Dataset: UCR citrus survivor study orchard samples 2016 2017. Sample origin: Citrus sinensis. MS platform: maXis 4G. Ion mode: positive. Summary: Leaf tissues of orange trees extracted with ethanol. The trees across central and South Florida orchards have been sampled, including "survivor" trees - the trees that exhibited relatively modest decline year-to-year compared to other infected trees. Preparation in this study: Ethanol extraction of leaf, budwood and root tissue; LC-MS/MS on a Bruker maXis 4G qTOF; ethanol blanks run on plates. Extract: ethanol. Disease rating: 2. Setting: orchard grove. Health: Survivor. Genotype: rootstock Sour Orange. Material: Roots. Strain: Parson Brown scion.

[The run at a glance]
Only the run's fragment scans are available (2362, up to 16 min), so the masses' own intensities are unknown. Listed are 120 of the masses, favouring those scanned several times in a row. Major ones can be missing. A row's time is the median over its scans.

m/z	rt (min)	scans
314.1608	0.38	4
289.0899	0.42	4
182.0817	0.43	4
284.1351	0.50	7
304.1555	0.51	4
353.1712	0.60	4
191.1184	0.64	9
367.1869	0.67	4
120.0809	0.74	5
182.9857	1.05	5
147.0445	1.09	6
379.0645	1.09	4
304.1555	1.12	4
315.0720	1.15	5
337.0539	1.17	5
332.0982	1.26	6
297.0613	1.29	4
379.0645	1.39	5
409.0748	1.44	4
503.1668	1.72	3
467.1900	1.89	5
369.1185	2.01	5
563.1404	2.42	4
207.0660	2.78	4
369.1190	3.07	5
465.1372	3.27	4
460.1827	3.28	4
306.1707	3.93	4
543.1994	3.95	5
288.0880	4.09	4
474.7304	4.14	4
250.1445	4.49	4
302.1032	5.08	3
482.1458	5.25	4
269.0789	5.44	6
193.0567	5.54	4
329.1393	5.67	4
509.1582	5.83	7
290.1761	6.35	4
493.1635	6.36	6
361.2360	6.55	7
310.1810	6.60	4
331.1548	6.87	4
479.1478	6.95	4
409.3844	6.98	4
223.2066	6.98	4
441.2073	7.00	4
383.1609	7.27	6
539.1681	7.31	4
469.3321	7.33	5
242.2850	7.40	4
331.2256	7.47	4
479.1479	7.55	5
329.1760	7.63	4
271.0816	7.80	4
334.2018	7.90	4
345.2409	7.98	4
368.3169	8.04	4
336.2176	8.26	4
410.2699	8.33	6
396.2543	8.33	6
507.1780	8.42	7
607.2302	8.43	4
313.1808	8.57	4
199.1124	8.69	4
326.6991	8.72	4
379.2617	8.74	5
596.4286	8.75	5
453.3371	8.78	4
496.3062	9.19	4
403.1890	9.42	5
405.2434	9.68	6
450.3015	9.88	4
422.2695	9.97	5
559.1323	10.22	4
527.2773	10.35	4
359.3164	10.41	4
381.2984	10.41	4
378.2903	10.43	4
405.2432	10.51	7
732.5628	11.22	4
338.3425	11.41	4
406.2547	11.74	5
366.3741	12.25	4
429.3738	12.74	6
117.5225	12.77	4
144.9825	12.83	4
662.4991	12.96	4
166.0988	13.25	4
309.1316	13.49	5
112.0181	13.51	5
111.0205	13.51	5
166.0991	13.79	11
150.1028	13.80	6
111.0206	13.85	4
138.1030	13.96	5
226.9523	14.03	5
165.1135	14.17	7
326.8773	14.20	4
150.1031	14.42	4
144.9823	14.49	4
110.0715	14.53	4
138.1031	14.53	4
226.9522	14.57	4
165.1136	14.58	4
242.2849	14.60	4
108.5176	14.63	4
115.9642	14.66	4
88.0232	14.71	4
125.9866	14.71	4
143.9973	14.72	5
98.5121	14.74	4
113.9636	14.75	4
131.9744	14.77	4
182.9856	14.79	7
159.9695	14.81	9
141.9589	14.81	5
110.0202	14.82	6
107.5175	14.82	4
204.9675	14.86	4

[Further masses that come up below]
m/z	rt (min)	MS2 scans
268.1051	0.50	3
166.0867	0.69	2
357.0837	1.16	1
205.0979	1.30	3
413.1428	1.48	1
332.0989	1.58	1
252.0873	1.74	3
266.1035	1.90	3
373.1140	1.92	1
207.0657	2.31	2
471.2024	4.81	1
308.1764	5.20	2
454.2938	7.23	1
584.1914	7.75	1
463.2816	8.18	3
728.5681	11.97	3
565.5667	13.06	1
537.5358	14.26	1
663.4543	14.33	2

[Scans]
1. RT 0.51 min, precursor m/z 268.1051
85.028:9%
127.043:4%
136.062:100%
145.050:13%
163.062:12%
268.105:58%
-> [M+H]+ of C10H13N5O4, probably Adenosine, Nc1ncnc2c1ncn2C1OC(CO)C(O)C1O.
Structure candidates for C10H13N5O4 [M+H]+, most likely first: Adenosine, Nc1ncnc2c1ncn2C1OC(CO)C(O)C1O: 0.77; not listed: 0.23
Peak formulas, by exact mass: 85.028: C4H5O2+; 136.062: C5H6N5+ protonated adenine; 145.050: C6H9O4+; 163.062: C7H7N4O+; 268.105: C10H14N5O4+ precursor

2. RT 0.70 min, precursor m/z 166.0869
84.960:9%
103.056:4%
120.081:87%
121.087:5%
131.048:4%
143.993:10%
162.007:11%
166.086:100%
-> Best structure, with high confidence: Phenylalanine, NC(Cc1ccccc1)C(=O)O (C9H11NO2, [M+H]+). Class: Carboxylic acids and derivatives. This scan alone may not settle the call.
Structure candidates for C9H11NO2 [M+H]+, most likely first: Phenylalanine, NC(Cc1ccccc1)C(=O)O: 0.92; not listed: 0.08
Peak formulas, by exact mass: 120.081: C8H10N+ phenylalanine immonium; 166.086: C9H12NO2+ precursor

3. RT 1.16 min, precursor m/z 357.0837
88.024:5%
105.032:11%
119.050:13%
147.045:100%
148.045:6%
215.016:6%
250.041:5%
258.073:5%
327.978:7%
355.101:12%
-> [M+H]+ of C15H16O10; best candidate, uncertain: Coumaroyl + C6H9O8, O=C(C=Cc1ccc(O)cc1)OC(C(=O)O)C(O)C(O)C(O)C(=O)O. This scan alone may not settle the call.
Structure candidates for C15H16O10 [M+H]+, most likely first: Coumaroyl + C6H9O8, O=C(C=Cc1ccc(O)cc1)OC(C(=O)O)C(O)C(O)C(O)C(=O)O: 0.68; not listed: 0.32
Peak formulas, by exact mass: 119.050: C8H7O+; 147.045: C9H7O2+

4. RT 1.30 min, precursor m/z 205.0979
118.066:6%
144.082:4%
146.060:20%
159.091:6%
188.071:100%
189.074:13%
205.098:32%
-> Neutral formula C11H12N2O2 ([M+H]+); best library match Tryptophan, SMILES NC(Cc1c[nH]c2ccccc12)C(=O)O. Ambiguous: O=C(O)CNCc1c[nH]c2ccccc12 fits too.
Peak formulas, by exact mass: 118.066: C8H8N+ loss of C3H5NO2; 144.082: C10H10N+ loss of CH3NO2; 146.060: C9H8NO+ loss of C2H5NO; 159.091: C10H11N2+ loss of CH2O2; 188.071: C11H10NO2+ loss of NH3; 205.098: C11H13N2O2+ precursor

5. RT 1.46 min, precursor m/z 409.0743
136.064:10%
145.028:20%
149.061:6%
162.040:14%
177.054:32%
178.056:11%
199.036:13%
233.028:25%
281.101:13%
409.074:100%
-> [M+Na]+ of C16H18O11, probably O-Feruloylgalactaric acid, COc1cc(C=CC(=O)OC(C(=O)O)C(O)C(O)C(O)C(=O)O)ccc1O. Class: Organooxygen compounds. This scan alone may not settle the call.
Structure candidates for C16H18O11 [M+Na]+, most likely first: O-Feruloylgalactaric acid, COc1cc(C=CC(=O)OC(C(=O)O)C(O)C(O)C(O)C(=O)O)ccc1O: 0.80; not listed: 0.20
Peak formulas, by exact mass: 145.028: C9H5O2+; 149.061: C9H9O2+ (*C=Cc1ccc(O)c(OC)c1); 177.054: C10H9O3+ feruloyl acylium; 199.036: C10H8NaO3+; 233.028: C6H10NaO8+; 409.074: C16H18NaO11+ precursor

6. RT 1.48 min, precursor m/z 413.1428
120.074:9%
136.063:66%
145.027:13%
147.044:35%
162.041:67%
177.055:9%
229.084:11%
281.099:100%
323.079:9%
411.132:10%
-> [M+H]+ of C15H20N6O8; probably N6-Threonylcarbamoyladenosine, CC(O)C(NC(=O)Nc1ncnc2c1ncn2C1OC(CO)C(O)C1O)C(=O)O or a near isomer. Class: Purine nucleosides.
Structure candidates for C15H20N6O8 [M+H]+, most likely first: N6-Threonylcarbamoyladenosine, CC(O)C(NC(=O)Nc1ncnc2c1ncn2C1OC(CO)C(O)C1O)C(=O)O: 0.43; CC(O)C(NC(=O)Nc1ncnc2c1ncn2C1(CO)OCC(O)C1O)C(=O)O: 0.04; CC(O)C(NC(=O)Nc1ncnc2c1ncn2C1(O)COC(CO)C1O)C(=O)O: 0.03; not listed: 0.50
Peak formulas, by exact mass: 136.063: C5H6N5+; 147.044: C9H7O2+; 162.041: C6H4N5O+; 177.055: C10H9O3+; 229.084: C10H9N6O+

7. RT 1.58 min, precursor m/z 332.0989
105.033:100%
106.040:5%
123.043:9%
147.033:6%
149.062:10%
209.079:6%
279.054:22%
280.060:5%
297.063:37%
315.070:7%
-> [M+NH4]+ of C13H14O9; best candidate, uncertain: 2-benzoyloxy-3,4,5-trihydroxyhexanedioic acid, O=C(OC(C(=O)O)C(O)C(O)C(O)C(=O)O)c1ccccc1. This scan alone may not settle the call.
Structure candidates for C13H14O9 [M+NH4]+, most likely first: 2-benzoyloxy-3,4,5-trihydroxyhexanedioic acid, O=C(OC(C(=O)O)C(O)C(O)C(O)C(=O)O)c1ccccc1: 0.52; not listed: 0.48
Peak formulas, by exact mass: 105.033: C7H5O+; 123.043: C7H7O2+

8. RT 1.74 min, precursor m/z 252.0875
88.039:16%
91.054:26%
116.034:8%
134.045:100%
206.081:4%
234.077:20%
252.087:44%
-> Neutral formula C12H13NO5 ([M+H]+); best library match Phenylacetylaspartic acid, SMILES C(CC(=O)O)(NC(=O)Cc1ccccc1)C(=O)O. Compound class: Organic acids and derivatives / Carboxylic acids and derivatives.
Peak formulas, by exact mass: 88.039: C3H6NO2+; 91.054: C7H7+ benzyl/tropylium; 116.034: C4H6NO3+; 134.045: C4H8NO4+ (*NC(CC(=O)O)C(=O)O); 206.081: C11H12NO3+ loss of CH2O2; 234.077: C12H12NO4+ loss of H2O; 252.087: C12H14NO5+ precursor

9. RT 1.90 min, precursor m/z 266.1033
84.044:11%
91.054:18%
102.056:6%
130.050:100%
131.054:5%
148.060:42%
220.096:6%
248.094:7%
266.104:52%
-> Putatively N-Phenylacetylglutamic acid (C13H15NO5, [M+H]+): c1ccccc1CC(=O)NC(CCC(=O)O)C(=O)O.
Peak formulas, by exact mass: 84.044: C4H6NO+; 91.054: C7H7+ benzyl/tropylium; 130.050: C5H8NO3+; 148.060: C5H10NO4+ (*NC(CCC(=O)O)C(=O)O); 266.104: C13H16NO5+ precursor

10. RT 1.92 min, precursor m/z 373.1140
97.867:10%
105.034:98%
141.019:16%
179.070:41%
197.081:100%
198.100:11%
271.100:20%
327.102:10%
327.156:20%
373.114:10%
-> [M+H]+ of C16H20O10; probably O=C(OCC(O)COC1OC(C(=O)O)C(O)C(O)C1O)c1ccccc1 or a near isomer. Class: Organooxygen compounds.
Structure candidates for C16H20O10 [M+H]+, most likely first: O=C(OCC(O)COC1OC(C(=O)O)C(O)C(O)C1O)c1ccccc1: 0.43; not listed: 0.57
Peak formulas, by exact mass: 105.034: C7H5O+; 141.019: C6H5O4+; 179.070: C10H11O3+; 197.081: C10H13O4+; 373.114: C16H21O10+ precursor

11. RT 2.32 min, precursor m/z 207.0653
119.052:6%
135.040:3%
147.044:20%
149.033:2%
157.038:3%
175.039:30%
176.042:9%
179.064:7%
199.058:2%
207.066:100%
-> [M+H-H2O]+ of C11H12O5; best candidate, uncertain: Sinapic acid, COc1cc(C=CC(=O)O)cc(OC)c1O. This scan alone may not settle the call.
Structure candidates for C11H12O5 [M+H-H2O]+, most likely first: Sinapic acid, COc1cc(C=CC(=O)O)cc(OC)c1O: 0.55; not listed: 0.45
Peak formulas, by exact mass: 147.044: C9H7O2+ loss of C2H4O2; 175.039: C10H7O3+ loss of CH4O; 207.066: C11H11O4+ precursor

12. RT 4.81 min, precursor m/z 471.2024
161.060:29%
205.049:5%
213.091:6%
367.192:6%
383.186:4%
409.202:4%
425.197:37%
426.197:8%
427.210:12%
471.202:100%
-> Limonin, CC1(C)OC2CC(=O)OCC23C1CC(=O)C1(C)C3CCC2(C)C(c3ccoc3)OC(=O)C3OC321 or a close isomer (C26H30O8, [M+H]+).
Structure candidates for C26H30O8 [M+H]+, most likely first: Limonin, CC1(C)OC2CC(=O)OCC23C1CC(=O)C1(C)C3CCC2(C)C(c3ccoc3)OC(=O)C3OC321: 0.50; not listed: 0.50
Peak formulas, by exact mass: 161.060: C10H9O2+; 213.091: C14H13O2+; 367.192: C23H27O4+; 383.186: C23H27O5+ loss of C3H4O3; 409.202: C25H29O5+ loss of CH2O3; 425.197: C25H29O6+ loss of CH2O2; 471.202: C26H31O8+ precursor

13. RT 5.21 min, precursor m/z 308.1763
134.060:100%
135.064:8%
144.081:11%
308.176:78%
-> [M+H]+ of C19H21N3O, probably Evodiamide, CNc1ccccc1C(=O)N(C)CCc1c[nH]c2ccccc12.
Structure candidates for C19H21N3O [M+H]+, most likely first: Evodiamide, CNc1ccccc1C(=O)N(C)CCc1c[nH]c2ccccc12: 0.74; not listed: 0.26
Peak formulas, by exact mass: 134.060: C8H8NO+ (*C(=O)c1ccccc1NC); 144.081: C10H10N+ (*CCc1c[nH]c2ccccc12); 308.176: C19H22N3O+ precursor

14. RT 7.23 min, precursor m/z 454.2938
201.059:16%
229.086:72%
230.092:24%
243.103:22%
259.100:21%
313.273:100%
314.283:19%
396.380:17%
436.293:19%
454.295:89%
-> lysophosphatidylethanolamine; LPE 16:0; C21H44NO7P; [M+H]+.
Peak formulas, by exact mass: 243.103: C11H18NO3P+•; 454.295: C21H45NO7P+ precursor

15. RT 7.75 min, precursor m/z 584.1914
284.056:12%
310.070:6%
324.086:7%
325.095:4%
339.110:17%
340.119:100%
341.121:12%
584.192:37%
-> Tentatively Cn1c2c(OC3c4c(ccc5ccc(=O)oc45)OC(C)(C)C3O)c(O)ccc2c(=O)c2c(O)cc3c(c21)C=CC(C)(C)O3 or a related isomer (C33H29NO9, [M+H]+). Class: Quinolines and derivatives.
Structure candidates for C33H29NO9 [M+H]+, most likely first: Cn1c2c(OC3c4c(ccc5ccc(=O)oc45)OC(C)(C)C3O)c(O)ccc2c(=O)c2c(O)cc3c(c21)C=CC(C)(C)O3: 0.41; not listed: 0.59
Peak formulas, by exact mass: 284.056: C15H10NO5+; 340.119: C19H18NO5+; 584.192: C33H30NO9+ precursor

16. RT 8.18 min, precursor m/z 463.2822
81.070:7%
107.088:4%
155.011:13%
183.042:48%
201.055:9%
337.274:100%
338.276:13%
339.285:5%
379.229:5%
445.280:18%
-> Tentatively CCCCCC=CCC=CCCCCCCCC(=O)OCC(O)COP(=O)(O)OCC or a related isomer (C23H43O7P, [M+H]+). This scan alone may not settle the call.
Peak formulas, by exact mass: 81.070: C6H9+; 155.011: C3H8O5P+; 183.042: C5H12O5P+; 201.055: C12H9O3+; 337.274: C21H37O3+

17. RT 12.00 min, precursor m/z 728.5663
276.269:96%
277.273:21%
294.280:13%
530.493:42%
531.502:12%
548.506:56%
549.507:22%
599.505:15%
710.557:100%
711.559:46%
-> [M+H]+ of HexCer 35:2;O3, C41H77NO9.
Peak formulas, by exact mass: 276.269: C19H34N+; 294.280: C19H36NO+; 530.493: C35H64NO2+; 531.502: C35H65NO2+•; 548.506: C35H66NO3+; 599.505: C39H67O4+; 710.557: C41H76NO8+ loss of H2O

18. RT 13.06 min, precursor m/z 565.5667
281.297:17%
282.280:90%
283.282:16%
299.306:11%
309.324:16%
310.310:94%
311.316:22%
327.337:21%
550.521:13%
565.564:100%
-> [M+H]+ of C36H72N2O2; probably N-[2-(hexadecanoylamino)ethyl]octadecanamide, CCCCCCCCCCCCCCCCCC(=O)NCCNC(=O)CCCCCCCCCCCCCCC or a near isomer.
Peak formulas, by exact mass: 282.280: C18H36NO+; 299.306: C18H39N2O+; 310.310: C20H40NO+; 327.337: C20H43N2O+; 565.564: C36H73N2O2+ precursor

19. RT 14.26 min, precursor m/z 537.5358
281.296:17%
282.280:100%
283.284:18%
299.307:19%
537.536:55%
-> Tentatively N-[2-(hexadecanoylamino)ethyl]hexadecanamide, CCCCCCCCCCCCCCCC(=O)NCCNC(=O)CCCCCCCCCCCCCCC or a related isomer (C34H68N2O2, [M+H]+). Class: Fatty Acyls.
Peak formulas, by exact mass: 281.296: C18H37N2+; 282.280: C18H36NO+; 299.307: C18H39N2O+; 537.536: C34H69N2O2+ precursor

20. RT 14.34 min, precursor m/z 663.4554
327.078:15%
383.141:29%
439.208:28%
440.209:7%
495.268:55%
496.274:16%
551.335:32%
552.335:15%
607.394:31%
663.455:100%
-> Tris(2,4-di-tert-butylphenyl)phosphate, CC(C)(C)c1ccc(OP(=O)(Oc2ccc(C(C)(C)C)cc2C(C)(C)C)Oc2ccc(C(C)(C)C)cc2C(C)(C)C)c(C(C)(C)C)c1 or a close isomer (C42H63O4P, [M+H]+).
Structure candidates for C42H63O4P [M+H]+, most likely first: Tris(2,4-di-tert-butylphenyl)phosphate, CC(C)(C)c1ccc(OP(=O)(Oc2ccc(C(C)(C)C)cc2C(C)(C)C)Oc2ccc(C(C)(C)C)cc2C(C)(C)C)c(C(C)(C)C)c1: 0.35; not listed: 0.65
Peak formulas, by exact mass: 327.078: C18H16O4P+; 383.141: C22H24O4P+; 495.268: C30H40O4P+; 607.394: C38H56O4P+ loss of C4H8; 663.455: C42H64O4P+ precursor

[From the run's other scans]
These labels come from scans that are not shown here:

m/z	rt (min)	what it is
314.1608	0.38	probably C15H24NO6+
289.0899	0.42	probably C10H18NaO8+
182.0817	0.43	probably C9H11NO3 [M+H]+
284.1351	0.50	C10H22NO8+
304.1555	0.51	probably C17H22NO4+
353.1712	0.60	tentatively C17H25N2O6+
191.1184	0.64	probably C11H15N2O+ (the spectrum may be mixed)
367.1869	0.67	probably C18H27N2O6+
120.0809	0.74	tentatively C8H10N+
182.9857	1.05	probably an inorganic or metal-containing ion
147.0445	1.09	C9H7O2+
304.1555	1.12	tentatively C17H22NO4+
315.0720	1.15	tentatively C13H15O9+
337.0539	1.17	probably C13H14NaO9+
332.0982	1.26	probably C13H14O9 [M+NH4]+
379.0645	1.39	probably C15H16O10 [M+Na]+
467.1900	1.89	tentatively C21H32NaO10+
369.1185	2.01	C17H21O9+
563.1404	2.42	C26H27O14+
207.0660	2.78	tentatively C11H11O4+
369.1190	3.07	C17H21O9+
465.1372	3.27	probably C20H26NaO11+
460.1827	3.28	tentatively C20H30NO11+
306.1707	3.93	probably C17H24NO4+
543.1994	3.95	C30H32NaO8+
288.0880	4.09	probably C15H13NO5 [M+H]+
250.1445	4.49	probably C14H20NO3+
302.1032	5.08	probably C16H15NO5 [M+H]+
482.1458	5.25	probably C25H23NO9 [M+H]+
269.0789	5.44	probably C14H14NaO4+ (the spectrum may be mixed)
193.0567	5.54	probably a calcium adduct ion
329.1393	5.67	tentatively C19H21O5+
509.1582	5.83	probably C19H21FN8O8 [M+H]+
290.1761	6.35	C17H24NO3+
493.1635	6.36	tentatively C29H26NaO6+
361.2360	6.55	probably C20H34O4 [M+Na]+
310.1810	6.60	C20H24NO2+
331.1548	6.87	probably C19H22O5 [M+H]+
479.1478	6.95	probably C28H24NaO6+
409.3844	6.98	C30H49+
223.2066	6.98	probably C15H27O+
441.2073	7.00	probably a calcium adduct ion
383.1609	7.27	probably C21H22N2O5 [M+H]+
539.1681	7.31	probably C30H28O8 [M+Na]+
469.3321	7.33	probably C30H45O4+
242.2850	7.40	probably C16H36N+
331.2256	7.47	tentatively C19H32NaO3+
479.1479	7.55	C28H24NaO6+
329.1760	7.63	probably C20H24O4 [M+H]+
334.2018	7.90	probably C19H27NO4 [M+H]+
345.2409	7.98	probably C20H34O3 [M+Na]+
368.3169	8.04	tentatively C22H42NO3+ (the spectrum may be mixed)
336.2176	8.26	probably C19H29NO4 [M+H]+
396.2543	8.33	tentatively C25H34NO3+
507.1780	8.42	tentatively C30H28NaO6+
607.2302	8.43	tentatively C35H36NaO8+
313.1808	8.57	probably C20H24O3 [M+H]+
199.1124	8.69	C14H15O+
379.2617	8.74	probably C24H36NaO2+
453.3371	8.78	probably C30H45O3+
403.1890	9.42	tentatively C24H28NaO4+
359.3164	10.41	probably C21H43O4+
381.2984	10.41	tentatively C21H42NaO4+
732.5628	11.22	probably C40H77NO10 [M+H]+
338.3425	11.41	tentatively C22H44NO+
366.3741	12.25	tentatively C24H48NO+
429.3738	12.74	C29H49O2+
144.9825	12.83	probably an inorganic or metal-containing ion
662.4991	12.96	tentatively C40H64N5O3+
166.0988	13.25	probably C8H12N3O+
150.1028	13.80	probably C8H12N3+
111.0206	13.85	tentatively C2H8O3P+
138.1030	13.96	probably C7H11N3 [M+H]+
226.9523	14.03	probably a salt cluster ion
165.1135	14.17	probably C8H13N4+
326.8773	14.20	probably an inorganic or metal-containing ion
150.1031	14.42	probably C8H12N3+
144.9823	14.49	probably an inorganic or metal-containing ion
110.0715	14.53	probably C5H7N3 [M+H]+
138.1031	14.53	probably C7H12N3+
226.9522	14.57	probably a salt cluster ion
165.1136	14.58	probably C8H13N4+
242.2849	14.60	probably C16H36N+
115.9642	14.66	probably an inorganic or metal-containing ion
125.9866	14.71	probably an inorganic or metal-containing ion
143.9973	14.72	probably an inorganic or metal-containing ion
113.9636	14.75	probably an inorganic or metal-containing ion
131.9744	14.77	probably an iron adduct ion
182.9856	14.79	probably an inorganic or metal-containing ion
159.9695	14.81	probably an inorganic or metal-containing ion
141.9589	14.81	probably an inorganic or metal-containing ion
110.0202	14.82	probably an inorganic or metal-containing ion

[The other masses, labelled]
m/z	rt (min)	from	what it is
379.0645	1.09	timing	probably [M+Na]+ of the molecule that gives 357.0837 (tentatively Coumaroyl + C6H9O8)
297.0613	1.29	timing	probably [M+H-H2O]+ of the molecule that gives 332.0982 (C13H14O9)
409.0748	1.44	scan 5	likely O-Feruloylgalactaric acid, C16H18O11 [M+Na]+
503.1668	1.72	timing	probably [2M+H]+ of the molecule that gives 252.0873 (putatively Phenylacetylaspartic acid)
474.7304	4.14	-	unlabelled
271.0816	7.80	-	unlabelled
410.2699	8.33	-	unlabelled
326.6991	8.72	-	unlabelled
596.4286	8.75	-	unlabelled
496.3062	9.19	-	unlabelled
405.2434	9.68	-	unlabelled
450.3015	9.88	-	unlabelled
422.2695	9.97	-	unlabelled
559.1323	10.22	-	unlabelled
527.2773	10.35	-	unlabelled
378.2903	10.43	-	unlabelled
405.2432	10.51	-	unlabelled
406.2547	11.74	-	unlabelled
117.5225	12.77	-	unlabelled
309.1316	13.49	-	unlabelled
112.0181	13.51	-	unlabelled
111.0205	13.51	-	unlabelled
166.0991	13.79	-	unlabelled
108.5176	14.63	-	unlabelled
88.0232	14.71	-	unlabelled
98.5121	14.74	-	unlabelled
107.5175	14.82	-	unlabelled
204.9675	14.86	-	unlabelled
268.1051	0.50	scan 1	likely Adenosine, C10H13N5O4 [M+H]+
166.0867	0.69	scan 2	likely Phenylalanine, C9H11NO2 [M+H]+
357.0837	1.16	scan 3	tentatively Coumaroyl + C6H9O8, C15H16O10 [M+H]+
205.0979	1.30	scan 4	putatively Tryptophan or an isomer, C11H12N2O2 [M+H]+
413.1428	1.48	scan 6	likely N6-Threonylcarbamoyladenosine or an isomer, C15H20N6O8 [M+H]+
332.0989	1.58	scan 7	tentatively 2-benzoyloxy-3,4,5-trihydroxyhexanedioic acid, C13H14O9 [M+NH4]+
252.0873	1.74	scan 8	putatively Phenylacetylaspartic acid, C12H13NO5 [M+H]+
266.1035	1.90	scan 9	putatively N-Phenylacetylglutamic acid, C13H15NO5 [M+H]+
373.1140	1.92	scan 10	likely O=C(OCC(O)COC1OC(C(=O)O)C(O)C(O)C1O)c1ccccc1 or an isomer, C16H20O10 [M+H]+
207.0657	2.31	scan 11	tentatively Sinapic acid, C11H12O5 [M+H-H2O]+
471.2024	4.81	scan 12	Limonin or an isomer, C26H30O8 [M+H]+
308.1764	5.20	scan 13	likely Evodiamide, C19H21N3O [M+H]+
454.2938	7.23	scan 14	LPE 16:0, C21H44NO7P [M+H]+
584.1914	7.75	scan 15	tentatively Cn1c2c(OC3c4c(ccc5ccc(=O)oc45)OC(C)(C)C3O)c(O)ccc2c(=O)c2c(O)cc3c(c21)C=CC(C)(C)O3 or an isomer, C33H29NO9 [M+H]+
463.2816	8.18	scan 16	tentatively CCCCCC=CCC=CCCCCCCCC(=O)OCC(O)COP(=O)(O)OCC or an isomer, C23H43O7P [M+H]+
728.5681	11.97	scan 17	HexCer 35:2;O3, C41H77NO9 [M+H]+
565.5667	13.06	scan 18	likely N-[2-(hexadecanoylamino)ethyl]octadecanamide or an isomer, C36H72N2O2 [M+H]+, usually a lab contaminant
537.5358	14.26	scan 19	tentatively N-[2-(hexadecanoylamino)ethyl]hexadecanamide or an isomer, C34H68N2O2 [M+H]+, usually a lab contaminant
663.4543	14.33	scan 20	Tris(2,4-di-tert-butylphenyl)phosphate or an isomer, C42H63O4P [M+H]+, usually a lab contaminant

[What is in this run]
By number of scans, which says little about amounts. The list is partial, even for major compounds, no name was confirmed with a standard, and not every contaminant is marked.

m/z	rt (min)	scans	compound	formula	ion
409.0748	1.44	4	likely O-Feruloylgalactaric acid	C16H18O11	[M+Na]+
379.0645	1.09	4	tentatively Coumaroyl + C6H9O8	C15H16O10	probably [M+Na]+
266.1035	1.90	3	putatively N-Phenylacetylglutamic acid	C13H15NO5	[M+H]+
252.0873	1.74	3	putatively Phenylacetylaspartic acid	C12H13NO5	[M+H]+
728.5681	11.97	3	HexCer 35:2;O3	C41H77NO9	[M+H]+
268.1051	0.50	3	likely Adenosine	C10H13N5O4	[M+H]+
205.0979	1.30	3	putatively Tryptophan or an isomer	C11H12N2O2	[M+H]+
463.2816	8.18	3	tentatively CCCCCC=CCC=CCCCCCCCC(=O)OCC(O)COP(=O)(O)OCC or an isomer	C23H43O7P	[M+H]+
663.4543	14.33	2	Tris(2,4-di-tert-butylphenyl)phosphate or an isomer, usually a lab contaminant	C42H63O4P	[M+H]+
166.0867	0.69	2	likely Phenylalanine	C9H11NO2	[M+H]+
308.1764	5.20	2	likely Evodiamide	C19H21N3O	[M+H]+
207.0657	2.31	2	tentatively Sinapic acid	C11H12O5	[M+H-H2O]+
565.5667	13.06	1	likely N-[2-(hexadecanoylamino)ethyl]octadecanamide or an isomer, usually a lab contaminant	C36H72N2O2	[M+H]+
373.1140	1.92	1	likely O=C(OCC(O)COC1OC(C(=O)O)C(O)C(O)C1O)c1ccccc1 or an isomer	C16H20O10	[M+H]+
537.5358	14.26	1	tentatively N-[2-(hexadecanoylamino)ethyl]hexadecanamide or an isomer, usually a lab contaminant	C34H68N2O2	[M+H]+
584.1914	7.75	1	tentatively Cn1c2c(OC3c4c(ccc5ccc(=O)oc45)OC(C)(C)C3O)c(O)ccc2c(=O)c2c(O)cc3c(c21)C=CC(C)(C)O3 or an isomer	C33H29NO9	[M+H]+
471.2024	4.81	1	Limonin or an isomer	C26H30O8	[M+H]+
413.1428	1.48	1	likely N6-Threonylcarbamoyladenosine or an isomer	C15H20N6O8	[M+H]+
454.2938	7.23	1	LPE 16:0	C21H44NO7P	[M+H]+
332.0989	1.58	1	tentatively 2-benzoyloxy-3,4,5-trihydroxyhexanedioic acid	C13H14O9	[M+NH4]+